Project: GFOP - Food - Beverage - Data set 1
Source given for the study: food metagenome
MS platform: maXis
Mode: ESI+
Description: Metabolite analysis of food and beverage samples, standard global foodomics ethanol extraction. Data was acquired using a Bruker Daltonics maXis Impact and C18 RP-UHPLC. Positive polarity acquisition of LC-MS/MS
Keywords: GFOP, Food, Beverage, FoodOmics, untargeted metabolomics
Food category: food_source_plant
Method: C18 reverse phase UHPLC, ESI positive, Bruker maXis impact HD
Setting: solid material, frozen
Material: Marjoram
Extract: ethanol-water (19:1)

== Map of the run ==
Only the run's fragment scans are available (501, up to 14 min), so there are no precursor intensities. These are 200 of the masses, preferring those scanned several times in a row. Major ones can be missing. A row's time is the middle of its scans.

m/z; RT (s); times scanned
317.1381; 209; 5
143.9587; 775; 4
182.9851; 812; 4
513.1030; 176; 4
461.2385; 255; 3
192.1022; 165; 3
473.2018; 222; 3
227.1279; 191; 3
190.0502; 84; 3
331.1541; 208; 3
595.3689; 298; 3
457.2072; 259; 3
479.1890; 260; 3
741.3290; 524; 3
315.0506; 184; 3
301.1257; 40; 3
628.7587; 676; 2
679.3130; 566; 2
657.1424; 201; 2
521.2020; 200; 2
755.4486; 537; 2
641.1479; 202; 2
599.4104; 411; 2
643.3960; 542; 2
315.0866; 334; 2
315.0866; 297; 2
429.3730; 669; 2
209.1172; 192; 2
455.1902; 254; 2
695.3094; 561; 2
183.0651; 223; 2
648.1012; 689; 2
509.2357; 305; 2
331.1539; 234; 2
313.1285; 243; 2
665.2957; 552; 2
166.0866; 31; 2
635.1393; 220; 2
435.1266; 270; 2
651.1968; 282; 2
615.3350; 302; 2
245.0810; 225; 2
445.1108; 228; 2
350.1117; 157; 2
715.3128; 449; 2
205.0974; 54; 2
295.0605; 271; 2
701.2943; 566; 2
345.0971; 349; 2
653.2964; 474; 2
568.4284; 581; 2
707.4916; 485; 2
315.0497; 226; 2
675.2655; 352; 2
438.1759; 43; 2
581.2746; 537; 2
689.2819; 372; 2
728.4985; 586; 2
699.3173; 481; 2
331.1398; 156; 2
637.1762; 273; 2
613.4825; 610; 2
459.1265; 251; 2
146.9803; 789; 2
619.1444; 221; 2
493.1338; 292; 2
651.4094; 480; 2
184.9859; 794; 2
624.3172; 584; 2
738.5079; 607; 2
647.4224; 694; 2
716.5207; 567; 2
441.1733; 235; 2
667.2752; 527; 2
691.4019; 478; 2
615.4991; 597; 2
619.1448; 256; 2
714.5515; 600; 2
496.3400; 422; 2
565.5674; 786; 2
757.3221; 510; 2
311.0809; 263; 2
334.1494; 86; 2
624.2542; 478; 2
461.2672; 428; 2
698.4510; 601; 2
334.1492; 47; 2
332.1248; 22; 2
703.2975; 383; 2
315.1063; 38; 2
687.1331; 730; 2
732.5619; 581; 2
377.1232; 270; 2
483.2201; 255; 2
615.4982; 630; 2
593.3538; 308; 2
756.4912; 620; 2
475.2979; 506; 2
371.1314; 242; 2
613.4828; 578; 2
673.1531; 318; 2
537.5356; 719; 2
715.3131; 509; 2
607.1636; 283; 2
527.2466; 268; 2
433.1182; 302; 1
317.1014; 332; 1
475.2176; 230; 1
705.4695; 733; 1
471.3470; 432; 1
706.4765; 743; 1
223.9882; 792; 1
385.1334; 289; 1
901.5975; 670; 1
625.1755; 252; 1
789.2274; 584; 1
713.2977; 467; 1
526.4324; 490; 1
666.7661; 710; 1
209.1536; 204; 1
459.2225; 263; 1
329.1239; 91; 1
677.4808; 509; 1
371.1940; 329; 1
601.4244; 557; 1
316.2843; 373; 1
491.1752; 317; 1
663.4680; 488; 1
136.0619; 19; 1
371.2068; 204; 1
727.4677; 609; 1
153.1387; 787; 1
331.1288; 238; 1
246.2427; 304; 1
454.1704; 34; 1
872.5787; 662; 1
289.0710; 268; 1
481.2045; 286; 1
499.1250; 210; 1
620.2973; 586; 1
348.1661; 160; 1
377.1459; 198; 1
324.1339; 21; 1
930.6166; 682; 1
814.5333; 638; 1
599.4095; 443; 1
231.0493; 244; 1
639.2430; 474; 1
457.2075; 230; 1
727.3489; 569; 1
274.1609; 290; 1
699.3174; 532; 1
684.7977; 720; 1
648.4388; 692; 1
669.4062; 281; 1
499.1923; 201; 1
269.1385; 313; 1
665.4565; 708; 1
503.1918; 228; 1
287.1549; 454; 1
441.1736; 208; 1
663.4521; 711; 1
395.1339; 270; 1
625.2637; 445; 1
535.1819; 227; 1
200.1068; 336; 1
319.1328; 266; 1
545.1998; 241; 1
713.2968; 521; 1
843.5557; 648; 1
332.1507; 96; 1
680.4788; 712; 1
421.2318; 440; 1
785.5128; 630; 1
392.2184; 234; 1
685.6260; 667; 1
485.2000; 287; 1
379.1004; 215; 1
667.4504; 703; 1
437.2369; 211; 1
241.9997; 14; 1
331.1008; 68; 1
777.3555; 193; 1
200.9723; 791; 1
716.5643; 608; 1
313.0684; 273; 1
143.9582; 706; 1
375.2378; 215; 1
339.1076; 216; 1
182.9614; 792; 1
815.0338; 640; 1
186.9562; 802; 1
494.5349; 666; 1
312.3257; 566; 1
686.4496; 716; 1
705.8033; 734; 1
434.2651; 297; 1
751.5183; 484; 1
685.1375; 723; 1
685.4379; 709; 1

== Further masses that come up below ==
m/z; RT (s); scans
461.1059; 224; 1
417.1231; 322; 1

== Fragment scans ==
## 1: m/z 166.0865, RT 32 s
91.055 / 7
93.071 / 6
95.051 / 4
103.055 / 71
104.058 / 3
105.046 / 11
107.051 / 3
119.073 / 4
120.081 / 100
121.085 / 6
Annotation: Phenylalanine, C9H11NO2, [M+H]+, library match (level 2). SMILES NC(Cc1ccccc1)C(=O)O.
Peaks:
120.081 C8H10N+ phenylalanine immonium
103.055 C8H7+ (loss of CH5NO2)
93.071 C7H9+ (loss of C2H3NO2)
91.055 C7H7+ benzyl/tropylium

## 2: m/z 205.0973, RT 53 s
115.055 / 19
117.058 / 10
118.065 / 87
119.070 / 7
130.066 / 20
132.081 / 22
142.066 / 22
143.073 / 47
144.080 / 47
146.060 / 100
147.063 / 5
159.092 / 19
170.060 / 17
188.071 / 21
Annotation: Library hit: Tryptophan; C11H12N2O2; [M+H]+; NC(Cc1c[nH]c2ccccc12)C(=O)O.
Peaks:
188.071 C11H10NO2+ (loss of NH3)
170.060 C11H8NO+ (loss of H2O + NH3)
159.092 C10H11N2+ tryptophan immonium
146.060 C9H8NO+ (loss of C2H5NO)
144.080 C10H10N+ (loss of CH3NO2)
143.073 C10H9N+•
142.066 C10H8N+ (loss of CH5NO2)
132.081 C9H10N+ (loss of C2H3NO2)
130.066 C9H8N+ indolylmethyl (quinolinium)
118.065 C8H8N+ (loss of C3H5NO2)
117.058 C8H7N+•
115.055 C9H7+ (loss of C2H6N2O2)

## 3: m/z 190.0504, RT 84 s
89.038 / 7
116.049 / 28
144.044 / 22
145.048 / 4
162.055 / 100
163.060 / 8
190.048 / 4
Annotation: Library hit: Kynurenic acid; C10H7NO3; [M+H]+; O=C(O)c1cc(=O)c2ccccc2[nH]1.
Peaks:
162.055 C9H8NO2+ (loss of CO)
144.044 C9H6NO+ (loss of CH2O2)
116.049 C8H6N+ (loss of C2H2O3)
89.038 C7H5+

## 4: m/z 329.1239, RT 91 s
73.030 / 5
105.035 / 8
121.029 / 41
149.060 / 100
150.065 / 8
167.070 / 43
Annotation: Putatively 1-(4-hydroxyphenyl)-3-[(2R,3R,4S,5S,6R)-3,4,5-trihydroxy-6-(hydroxymethyl)oxan-2-yl]oxypropan-1-one (C15H20O8, [M+H]+): O=C(CCOC1OC(CO)C(O)C(O)C1O)c1ccc(O)cc1 A positional isomer or stereoisomer could give the same spectrum.
Peaks:
167.070 C9H11O3+
149.060 C9H9O2+
121.029 C7H5O2+

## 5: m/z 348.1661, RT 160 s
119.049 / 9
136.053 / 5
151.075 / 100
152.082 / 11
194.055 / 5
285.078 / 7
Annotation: [M+NH4]+ of C15H22O8; probably COc1cc(CCO)ccc1OC1OC(CO)C(O)C(O)C1O or a near isomer. Confidence 0.71.
Peaks:
151.075 C9H11O2+
119.049 C8H7O+

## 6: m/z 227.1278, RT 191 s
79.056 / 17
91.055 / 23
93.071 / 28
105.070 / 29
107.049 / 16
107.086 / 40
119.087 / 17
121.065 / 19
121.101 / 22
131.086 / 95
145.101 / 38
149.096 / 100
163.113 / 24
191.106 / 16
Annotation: Putatively 12-hydroxyjasmonic acid (C12H18O4, [M+H]+): O=C(O)CC1CCC(=O)C1CC=CCCO.
Peaks:
191.106 C12H15O2+ (loss of 2 H2O)
163.113 C11H15O+ (loss of CH2O2 + H2O)
149.096 C10H13O+ (loss of C2H6O3)
145.101 C11H13+
131.086 C10H11+
121.101 C9H13+
121.065 C8H9O+
119.087 C9H11+
107.086 C8H11+
107.049 C7H7O+
105.070 C8H9+
93.071 C7H9+
91.055 C7H7+

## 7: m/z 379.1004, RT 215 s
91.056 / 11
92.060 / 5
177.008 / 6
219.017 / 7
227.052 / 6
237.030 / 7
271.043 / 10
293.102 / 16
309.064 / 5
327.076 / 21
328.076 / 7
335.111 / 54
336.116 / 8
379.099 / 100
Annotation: [M+Na]+ of C16H20O9; a weak lead is O=C(O)CC(=O)OCC1OC(OCc2ccccc2)C(O)C(O)C1O or something close to it. Confidence 0.68.
Peaks:
379.099 C16H20NaO9+ (precursor)
335.111 C15H20NaO7+ (loss of CO2)
328.076 C12H17NaO9+•
293.102 C15H17O6+ (loss of CH3NaO3)
271.043 C9H12NaO8+

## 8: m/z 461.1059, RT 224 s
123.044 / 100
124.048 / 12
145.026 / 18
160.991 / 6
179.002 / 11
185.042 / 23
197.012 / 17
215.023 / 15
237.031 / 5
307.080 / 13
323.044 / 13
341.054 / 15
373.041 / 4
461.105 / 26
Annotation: [M+Na]+ of C20H22O11; a weak lead is Oreganol, O=C(OCc1ccc(OC2OC(CO)C(O)C(O)C2O)c(O)c1)c1ccc(O)c(O)c1 or something close to it. Confidence 0.58.
Structure candidates for C20H22O11 [M+Na]+, most likely first:
Oreganol, O=C(OCc1ccc(OC2OC(CO)C(O)C(O)C2O)c(O)c1)c1ccc(O)c(O)c1 (34%)
other (66%)
Peaks:
461.105 C20H22NaO11+ (precursor)
307.080 C13H16NaO7+
185.042 C6H10NaO5+
145.026 C7H6NaO2+
123.044 C7H7O2+

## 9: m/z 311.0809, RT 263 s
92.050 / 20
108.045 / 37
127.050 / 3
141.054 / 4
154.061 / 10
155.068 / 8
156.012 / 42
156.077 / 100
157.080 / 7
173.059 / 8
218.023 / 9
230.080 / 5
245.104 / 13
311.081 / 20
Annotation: Likely Sulfadimethoxine, COc1cc(NS(=O)(=O)c2ccc(N)cc2)nc(OC)n1 (C12H14N4O4S, [M+H]+). Confidence 0.79.
Structure candidates for C12H14N4O4S [M+H]+, most likely first:
Sulfadimethoxine, COc1cc(NS(=O)(=O)c2ccc(N)cc2)nc(OC)n1 (79%)
sulphamoprine, COc1cc(OC)nc(NS(=O)(=O)c2ccc(N)cc2)n1 (9%)
Sulfadoxine, COc1ncnc(NS(=O)(=O)c2ccc(N)cc2)c1OC (5%)
other (7%)
Peaks:
311.081 C12H15N4O4S+ (precursor)
245.104 C12H13N4O2+ (loss of H2O2S)
218.023 C6H8N3O4S+ (loss of C6H7N)
156.077 C6H10N3O2+
156.012 C6H6NO2S+
154.061 C6H8N3O2+
108.045 C6H6NO+
92.050 C6H6N+

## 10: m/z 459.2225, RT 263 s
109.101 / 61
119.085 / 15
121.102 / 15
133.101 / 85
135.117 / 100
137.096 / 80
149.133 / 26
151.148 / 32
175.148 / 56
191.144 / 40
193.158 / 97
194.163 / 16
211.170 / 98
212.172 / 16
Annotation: [M+H]+ of C22H34O10; a weak lead is CC1=CC(=O)CC(C)(C)C1CCC(C)OC1OC(COC(=O)CC(=O)O)C(O)C(O)C1O or something close to it. Confidence 0.67.
Peaks:
211.170 C13H23O2+
193.158 C13H21O+
191.144 C13H19O+
175.148 C13H19+
151.148 C11H19+
149.133 C11H17+
137.096 C9H13O+
135.117 C10H15+
133.101 C10H13+
121.102 C9H13+
119.085 C9H11+
109.101 C8H13+

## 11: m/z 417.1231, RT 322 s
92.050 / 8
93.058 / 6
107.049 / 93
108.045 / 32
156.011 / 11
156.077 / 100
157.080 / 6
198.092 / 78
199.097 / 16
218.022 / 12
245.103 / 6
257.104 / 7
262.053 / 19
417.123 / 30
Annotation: [M+H]+ of C19H20N4O5S; best candidate, uncertain: COc1cc(NS(=O)(=O)c2ccc(NCc3ccccc3O)cc2)nc(OC)n1. Confidence 0.55.
Structure candidates for C19H20N4O5S [M+H]+, most likely first:
COc1cc(NS(=O)(=O)c2ccc(NCc3ccccc3O)cc2)nc(OC)n1 (55%)
other (45%)
Peaks:
417.123 C19H21N4O5S+ (precursor)
262.053 C11H10N4O2S+•
257.104 C13H13N4O2+
156.077 C6H10N3O2+
108.045 C6H6NO+
107.049 C7H7O+
92.050 C6H6N+

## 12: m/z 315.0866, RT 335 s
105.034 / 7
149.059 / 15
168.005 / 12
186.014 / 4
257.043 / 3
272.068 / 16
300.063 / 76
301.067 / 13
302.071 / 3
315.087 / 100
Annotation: [M+H]+ of C17H14O6; a weak lead is Pectolinarigenin, COc1ccc(-c2cc(=O)c3c(O)c(OC)c(O)cc3o2)cc1 or something close to it. Confidence 0.53.
Peaks:
315.087 C17H15O6+ (precursor)
300.063 C16H12O6+•
272.068 C15H12O5+•
168.005 C7H4O5+•
149.059 C9H9O2+
105.034 C7H5O+

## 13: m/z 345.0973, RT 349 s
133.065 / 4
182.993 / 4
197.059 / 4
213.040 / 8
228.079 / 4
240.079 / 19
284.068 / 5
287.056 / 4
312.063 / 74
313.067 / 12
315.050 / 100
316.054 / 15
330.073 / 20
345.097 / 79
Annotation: Tentative: Nevadensin (C18H16O7, [M+H]+), COc1ccc(-c2cc(=O)c3c(O)c(OC)c(O)c(OC)c3o2)cc1, or a close isomer.
Peaks:
345.097 C18H17O7+ (precursor)
330.073 C17H14O7+•
315.050 C16H11O7+ (loss of C2H6)
312.063 C17H12O6+•
287.056 C15H11O6+ (loss of C3H6O)
213.040 C9H9O6+
133.065 C9H9O+

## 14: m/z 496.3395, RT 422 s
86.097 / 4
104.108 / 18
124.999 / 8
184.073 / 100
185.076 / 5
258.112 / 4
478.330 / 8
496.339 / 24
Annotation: lysophosphatidylcholine; LPC 16:0; C24H50NO7P; [M+H]+.
Peaks:
496.339 C24H51NO7P+ (precursor)
478.330 C24H49NO6P+ (loss of H2O)
184.073 C5H15NO4P+
104.108 C5H14NO+

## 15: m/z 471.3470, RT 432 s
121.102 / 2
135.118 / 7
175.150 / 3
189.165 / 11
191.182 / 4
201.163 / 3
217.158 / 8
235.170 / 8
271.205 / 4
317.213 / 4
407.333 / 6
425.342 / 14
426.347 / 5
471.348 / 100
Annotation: [M+H]+ of C30H46O4; best candidate, uncertain: enoxolone, CC1(C(=O)O)CCC2(C)CCC3(C)C(=CC(=O)C4C5(C)CCC(O)C(C)(C)C5CCC43C)C2C1. Confidence 0.59.
Structure candidates for C30H46O4 [M+H]+, most likely first:
enoxolone, CC1(C(=O)O)CCC2(C)CCC3(C)C(=CC(=O)C4C5(C)CCC(O)C(C)(C)C5CCC43C)C2C1 (59%)
Obtusilin, CC1CCC2(C(=O)O)CCC3(C)C(=CC(=O)C4C5(C)CCC(O)C(C)(C)C5CCC43C)C2C1C (7%)
CC1(C)CCC2(C(=O)O)CCC3(C)C(=CC(=O)C4C5(C)CCC(O)C(C)(C)C5CCC43C)C2C1 (5%)
other (29%)
Peaks:
471.348 C30H47O4+ (precursor)
425.342 C29H45O2+ (loss of CH2O2)
407.333 C29H43O+ (loss of CH2O2 + H2O)
235.170 C15H23O2+
217.158 C15H21O+
201.163 C15H21+
189.165 C14H21+
135.118 C10H15+
121.102 C9H13+

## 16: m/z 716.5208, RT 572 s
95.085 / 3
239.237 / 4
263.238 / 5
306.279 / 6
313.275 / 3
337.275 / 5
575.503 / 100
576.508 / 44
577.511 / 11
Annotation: Fragments are those of a phosphatidylethanolamine. Mass fits PE 34:2, C39H74NO8P, as [M+H]+.
Peaks:
575.503 C37H67O4+
337.275 C21H37O3+
306.279 C20H36NO+
263.238 C18H31O+
239.237 C16H31O+

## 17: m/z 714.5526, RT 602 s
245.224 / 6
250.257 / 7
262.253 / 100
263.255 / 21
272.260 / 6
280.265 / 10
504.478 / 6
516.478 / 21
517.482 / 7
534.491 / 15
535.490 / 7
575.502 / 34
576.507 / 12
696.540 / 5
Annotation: A weak lead: HexCer 34:2;O3, C40H75NO9, [M+H]+. Confidence 0.54.
Peaks:
696.540 C40H74NO8+ (loss of H2O)
535.490 C38H63O+
534.491 C34H64NO3+
516.478 C34H62NO2+
504.478 C33H62NO2+
280.265 C18H34NO+
272.260 C16H34NO2+
262.253 C18H32N+

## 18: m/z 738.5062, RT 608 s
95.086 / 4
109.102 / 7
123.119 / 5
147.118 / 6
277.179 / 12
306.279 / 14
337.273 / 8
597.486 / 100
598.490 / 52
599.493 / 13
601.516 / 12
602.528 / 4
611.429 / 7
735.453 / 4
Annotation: [M+H]+ of PE 36:5, C41H72NO8P (rule-based lipid annotation).
Peaks:
337.273 C21H37O3+
306.279 C20H36NO+
147.118 C11H15+
109.102 C8H13+
95.086 C7H11+

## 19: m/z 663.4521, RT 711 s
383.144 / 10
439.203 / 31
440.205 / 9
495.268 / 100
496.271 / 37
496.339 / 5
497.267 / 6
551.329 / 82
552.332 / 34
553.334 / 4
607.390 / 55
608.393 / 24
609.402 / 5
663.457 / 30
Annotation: Level 2: Tris(2,4-di-tert-butylphenyl)phosphate | C42H63O4P | [M+H]+ | CC(C)(C)c1cc(C(C)(C)C)ccc1OP(=O)(Oc1ccc(C(C)(C)C)cc1C(C)(C)C)Oc1ccc(C(C)(C)C)cc1C(C)(C)C.
Peaks:
663.457 C42H64O4P+ (precursor)
551.329 C34H48O4P+
495.268 C30H40O4P+
439.203 C26H32O4P+

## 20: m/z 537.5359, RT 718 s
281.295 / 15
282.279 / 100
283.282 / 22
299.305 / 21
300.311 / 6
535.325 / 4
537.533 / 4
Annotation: [M+H]+ of C34H68N2O2; a weak lead is N-[2-(hexadecanoylamino)ethyl]hexadecanamide, CCCCCCCCCCCCCCCC(=O)NCCNC(=O)CCCCCCCCCCCCCCC or something close to it. Confidence 0.68.
Peaks:
537.533 C34H69N2O2+ (precursor)
299.305 C18H39N2O+
282.279 C18H36NO+

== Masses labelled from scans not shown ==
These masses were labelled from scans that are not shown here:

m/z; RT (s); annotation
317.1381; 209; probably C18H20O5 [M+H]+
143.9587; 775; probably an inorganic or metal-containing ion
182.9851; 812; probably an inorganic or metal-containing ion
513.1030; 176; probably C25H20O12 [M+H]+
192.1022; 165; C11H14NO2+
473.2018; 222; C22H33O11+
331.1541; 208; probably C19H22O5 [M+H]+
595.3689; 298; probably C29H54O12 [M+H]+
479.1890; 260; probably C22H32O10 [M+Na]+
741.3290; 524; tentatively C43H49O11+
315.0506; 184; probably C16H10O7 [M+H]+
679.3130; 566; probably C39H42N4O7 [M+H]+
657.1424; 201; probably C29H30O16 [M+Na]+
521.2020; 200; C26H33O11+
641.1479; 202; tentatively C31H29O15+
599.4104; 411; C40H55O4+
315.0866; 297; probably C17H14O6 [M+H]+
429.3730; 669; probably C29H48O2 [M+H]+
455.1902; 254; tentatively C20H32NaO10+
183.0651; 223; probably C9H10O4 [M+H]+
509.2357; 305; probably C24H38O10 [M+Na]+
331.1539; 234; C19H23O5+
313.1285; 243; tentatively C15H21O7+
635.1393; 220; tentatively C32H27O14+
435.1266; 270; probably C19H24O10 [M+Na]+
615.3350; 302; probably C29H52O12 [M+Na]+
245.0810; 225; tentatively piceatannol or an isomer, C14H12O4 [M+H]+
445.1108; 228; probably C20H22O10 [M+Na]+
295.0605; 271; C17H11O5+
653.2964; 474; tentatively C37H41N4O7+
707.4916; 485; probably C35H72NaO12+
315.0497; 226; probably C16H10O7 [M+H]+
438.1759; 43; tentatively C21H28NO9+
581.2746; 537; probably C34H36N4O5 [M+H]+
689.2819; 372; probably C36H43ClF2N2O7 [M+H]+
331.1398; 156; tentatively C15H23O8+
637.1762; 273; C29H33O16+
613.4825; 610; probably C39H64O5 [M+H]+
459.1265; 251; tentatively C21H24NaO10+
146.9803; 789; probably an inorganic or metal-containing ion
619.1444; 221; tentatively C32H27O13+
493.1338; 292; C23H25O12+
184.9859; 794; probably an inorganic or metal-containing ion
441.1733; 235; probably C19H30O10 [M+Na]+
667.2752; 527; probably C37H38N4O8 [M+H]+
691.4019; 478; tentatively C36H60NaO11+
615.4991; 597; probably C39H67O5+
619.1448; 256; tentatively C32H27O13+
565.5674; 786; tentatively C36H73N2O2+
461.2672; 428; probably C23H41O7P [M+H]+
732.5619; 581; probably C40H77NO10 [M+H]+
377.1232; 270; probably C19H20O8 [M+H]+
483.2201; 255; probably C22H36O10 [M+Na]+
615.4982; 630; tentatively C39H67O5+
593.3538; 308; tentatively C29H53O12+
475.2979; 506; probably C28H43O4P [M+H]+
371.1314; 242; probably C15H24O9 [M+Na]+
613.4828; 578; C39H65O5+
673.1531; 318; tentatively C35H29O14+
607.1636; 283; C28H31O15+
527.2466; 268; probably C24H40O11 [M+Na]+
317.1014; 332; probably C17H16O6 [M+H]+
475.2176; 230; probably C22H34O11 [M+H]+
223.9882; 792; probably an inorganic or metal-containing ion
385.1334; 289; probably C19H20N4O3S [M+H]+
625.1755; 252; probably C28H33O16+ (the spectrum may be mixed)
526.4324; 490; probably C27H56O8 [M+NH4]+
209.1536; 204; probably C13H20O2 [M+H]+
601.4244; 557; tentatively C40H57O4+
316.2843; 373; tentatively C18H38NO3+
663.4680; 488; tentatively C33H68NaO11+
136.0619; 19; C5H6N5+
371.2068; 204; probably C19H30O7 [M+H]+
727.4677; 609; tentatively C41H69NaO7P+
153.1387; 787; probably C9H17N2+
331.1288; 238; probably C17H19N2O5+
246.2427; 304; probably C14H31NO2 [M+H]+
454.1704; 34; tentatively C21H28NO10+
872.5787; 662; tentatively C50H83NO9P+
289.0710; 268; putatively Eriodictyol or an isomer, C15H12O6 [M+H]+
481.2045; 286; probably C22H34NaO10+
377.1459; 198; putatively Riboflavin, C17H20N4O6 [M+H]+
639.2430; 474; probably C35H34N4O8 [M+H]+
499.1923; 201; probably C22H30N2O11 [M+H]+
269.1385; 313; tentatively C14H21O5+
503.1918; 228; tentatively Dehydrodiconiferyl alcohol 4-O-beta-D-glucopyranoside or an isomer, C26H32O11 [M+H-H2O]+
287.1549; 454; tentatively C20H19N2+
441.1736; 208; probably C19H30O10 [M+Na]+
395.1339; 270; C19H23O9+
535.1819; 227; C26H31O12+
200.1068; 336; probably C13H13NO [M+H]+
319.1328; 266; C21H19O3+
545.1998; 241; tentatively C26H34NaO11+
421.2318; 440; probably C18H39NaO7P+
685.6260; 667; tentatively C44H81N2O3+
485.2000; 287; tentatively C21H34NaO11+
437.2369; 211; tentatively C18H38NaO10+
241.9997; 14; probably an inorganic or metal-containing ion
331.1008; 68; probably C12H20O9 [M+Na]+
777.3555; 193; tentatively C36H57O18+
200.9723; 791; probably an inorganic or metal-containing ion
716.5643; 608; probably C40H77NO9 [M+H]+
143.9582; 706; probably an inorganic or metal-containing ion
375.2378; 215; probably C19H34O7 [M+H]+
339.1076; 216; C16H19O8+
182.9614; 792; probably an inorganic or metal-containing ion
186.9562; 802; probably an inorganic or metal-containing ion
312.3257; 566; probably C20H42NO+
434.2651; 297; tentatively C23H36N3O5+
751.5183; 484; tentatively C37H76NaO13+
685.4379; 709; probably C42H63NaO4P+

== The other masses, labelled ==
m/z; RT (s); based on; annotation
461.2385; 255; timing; probably [M+H]+ of the molecule that gives 483.2201 (C22H36O10)
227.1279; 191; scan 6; putatively 12-hydroxyjasmonic acid, C12H18O4 [M+H]+
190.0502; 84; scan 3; putatively Kynurenic acid, C10H7NO3 [M+H]+
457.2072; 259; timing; probably [M+H]+ of the molecule that gives 479.1890 (C22H32O10)
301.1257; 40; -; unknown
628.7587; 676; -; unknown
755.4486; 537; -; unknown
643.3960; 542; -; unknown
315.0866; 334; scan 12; tentatively Pectolinarigenin or an isomer, C17H14O6 [M+H]+
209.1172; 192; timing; probably [M+H-H2O]+ of the molecule that gives 227.1279 (putatively 12-hydroxyjasmonic acid)
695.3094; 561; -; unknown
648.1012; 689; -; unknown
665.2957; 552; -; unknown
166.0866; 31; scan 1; putatively Phenylalanine, C9H11NO2 [M+H]+
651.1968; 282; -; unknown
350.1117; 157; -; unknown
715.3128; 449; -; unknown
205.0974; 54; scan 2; putatively Tryptophan, C11H12N2O2 [M+H]+
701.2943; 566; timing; probably [M+Na]+ of the molecule that gives 679.3130 (C39H42N4O7)
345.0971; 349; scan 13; tentatively Nevadensin or an isomer, C18H16O7 [M+H]+
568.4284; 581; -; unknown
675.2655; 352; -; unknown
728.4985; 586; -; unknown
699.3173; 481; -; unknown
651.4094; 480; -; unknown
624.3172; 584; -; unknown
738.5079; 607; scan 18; PE 36:5, C41H72NO8P [M+H]+
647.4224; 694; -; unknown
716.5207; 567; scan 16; PE 34:2, C39H74NO8P [M+H]+
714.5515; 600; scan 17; tentatively HexCer 34:2;O3, C40H75NO9 [M+H]+
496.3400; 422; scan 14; LPC 16:0, C24H50NO7P [M+H]+
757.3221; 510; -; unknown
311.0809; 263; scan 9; likely Sulfadimethoxine, C12H14N4O4S [M+H]+, often an added standard
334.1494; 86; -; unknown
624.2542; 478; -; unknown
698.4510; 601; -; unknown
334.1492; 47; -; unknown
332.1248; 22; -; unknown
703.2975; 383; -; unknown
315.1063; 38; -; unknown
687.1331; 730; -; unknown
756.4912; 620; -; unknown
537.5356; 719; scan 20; tentatively N-[2-(hexadecanoylamino)ethyl]hexadecanamide or an isomer, C34H68N2O2 [M+H]+, usually a lab contaminant
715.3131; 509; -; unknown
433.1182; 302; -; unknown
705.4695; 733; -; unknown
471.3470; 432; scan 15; tentatively enoxolone, C30H46O4 [M+H]+
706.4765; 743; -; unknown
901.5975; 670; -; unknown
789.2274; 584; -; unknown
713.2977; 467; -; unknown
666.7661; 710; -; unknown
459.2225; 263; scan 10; tentatively CC1=CC(=O)CC(C)(C)C1CCC(C)OC1OC(COC(=O)CC(=O)O)C(O)C(O)C1O or an isomer, C22H34O10 [M+H]+
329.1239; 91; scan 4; putatively 1-(4-hydroxyphenyl)-3-[(2R,3R,4S,5S,6R)-3,4,5-trihydroxy-6-(hydroxymethyl)oxan-2-yl]oxypropan-1-one or an isomer, C15H20O8 [M+H]+
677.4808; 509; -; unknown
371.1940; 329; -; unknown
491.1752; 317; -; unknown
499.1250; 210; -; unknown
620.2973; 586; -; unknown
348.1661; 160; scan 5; likely COc1cc(CCO)ccc1OC1OC(CO)C(O)C(O)C1O or an isomer, C15H22O8 [M+NH4]+
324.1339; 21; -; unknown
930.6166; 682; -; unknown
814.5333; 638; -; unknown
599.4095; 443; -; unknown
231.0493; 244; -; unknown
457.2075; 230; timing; probably [M+H-H2O]+ of the molecule that gives 475.2176 (C22H34O11)
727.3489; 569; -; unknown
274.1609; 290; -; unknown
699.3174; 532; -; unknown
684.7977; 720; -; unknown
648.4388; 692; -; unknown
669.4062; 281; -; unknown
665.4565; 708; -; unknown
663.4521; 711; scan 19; putatively Tris(2,4-di-tert-butylphenyl)phosphate, C42H63O4P [M+H]+, usually a lab contaminant
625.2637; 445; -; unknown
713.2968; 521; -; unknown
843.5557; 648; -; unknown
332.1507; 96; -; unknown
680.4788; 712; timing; probably [M+NH4]+ of the molecule that gives 663.4521 (putatively Tris(2,4-di-tert-butylphenyl)phosphate), usually a lab contaminant
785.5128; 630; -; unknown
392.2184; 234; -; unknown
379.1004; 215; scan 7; tentatively O=C(O)CC(=O)OCC1OC(OCc2ccccc2)C(O)C(O)C1O or an isomer, C16H20O9 [M+Na]+
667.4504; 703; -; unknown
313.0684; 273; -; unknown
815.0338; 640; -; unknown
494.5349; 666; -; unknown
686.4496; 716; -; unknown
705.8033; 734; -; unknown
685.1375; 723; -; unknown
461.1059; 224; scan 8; tentatively Oreganol or an isomer, C20H22O11 [M+Na]+
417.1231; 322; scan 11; tentatively COc1cc(NS(=O)(=O)c2ccc(NCc3ccccc3O)cc2)nc(OC)n1, C19H20N4O5S [M+H]+

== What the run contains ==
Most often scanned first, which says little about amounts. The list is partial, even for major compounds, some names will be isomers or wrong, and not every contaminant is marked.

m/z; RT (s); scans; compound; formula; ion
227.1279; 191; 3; putatively 12-hydroxyjasmonic acid; C12H18O4; [M+H]+
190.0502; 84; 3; putatively Kynurenic acid; C10H7NO3; [M+H]+
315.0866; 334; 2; tentatively Pectolinarigenin or an isomer; C17H14O6; [M+H]+
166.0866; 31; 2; putatively Phenylalanine; C9H11NO2; [M+H]+
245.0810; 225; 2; tentatively piceatannol or an isomer; C14H12O4; [M+H]+
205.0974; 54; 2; putatively Tryptophan; C11H12N2O2; [M+H]+
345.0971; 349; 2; tentatively Nevadensin or an isomer; C18H16O7; [M+H]+
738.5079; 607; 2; PE 36:5; C41H72NO8P; [M+H]+
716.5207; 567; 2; PE 34:2; C39H74NO8P; [M+H]+
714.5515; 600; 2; tentatively HexCer 34:2;O3; C40H75NO9; [M+H]+
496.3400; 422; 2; LPC 16:0; C24H50NO7P; [M+H]+
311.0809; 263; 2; likely Sulfadimethoxine, often an added standard; C12H14N4O4S; [M+H]+
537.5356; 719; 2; tentatively N-[2-(hexadecanoylamino)ethyl]hexadecanamide or an isomer, usually a lab contaminant; C34H68N2O2; [M+H]+
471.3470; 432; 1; tentatively enoxolone; C30H46O4; [M+H]+
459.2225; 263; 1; tentatively CC1=CC(=O)CC(C)(C)C1CCC(C)OC1OC(COC(=O)CC(=O)O)C(O)C(O)C1O or an isomer; C22H34O10; [M+H]+
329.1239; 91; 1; putatively 1-(4-hydroxyphenyl)-3-[(2R,3R,4S,5S,6R)-3,4,5-trihydroxy-6-(hydroxymethyl)oxan-2-yl]oxypropan-1-one or an isomer; C15H20O8; [M+H]+
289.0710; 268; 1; putatively Eriodictyol or an isomer; C15H12O6; [M+H]+
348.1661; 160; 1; likely COc1cc(CCO)ccc1OC1OC(CO)C(O)C(O)C1O or an isomer; C15H22O8; [M+NH4]+
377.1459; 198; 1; putatively Riboflavin; C17H20N4O6; [M+H]+
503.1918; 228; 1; tentatively Dehydrodiconiferyl alcohol 4-O-beta-D-glucopyranoside or an isomer; C26H32O11; [M+H-H2O]+
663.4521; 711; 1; putatively Tris(2,4-di-tert-butylphenyl)phosphate, usually a lab contaminant; C42H63O4P; [M+H]+
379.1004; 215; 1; tentatively O=C(O)CC(=O)OCC1OC(OCc2ccccc2)C(O)C(O)C1O or an isomer; C16H20O9; [M+Na]+
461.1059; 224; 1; tentatively Oreganol or an isomer; C20H22O11; [M+Na]+
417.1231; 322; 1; tentatively COc1cc(NS(=O)(=O)c2ccc(NCc3ccccc3O)cc2)nc(OC)n1; C19H20N4O5S; [M+H]+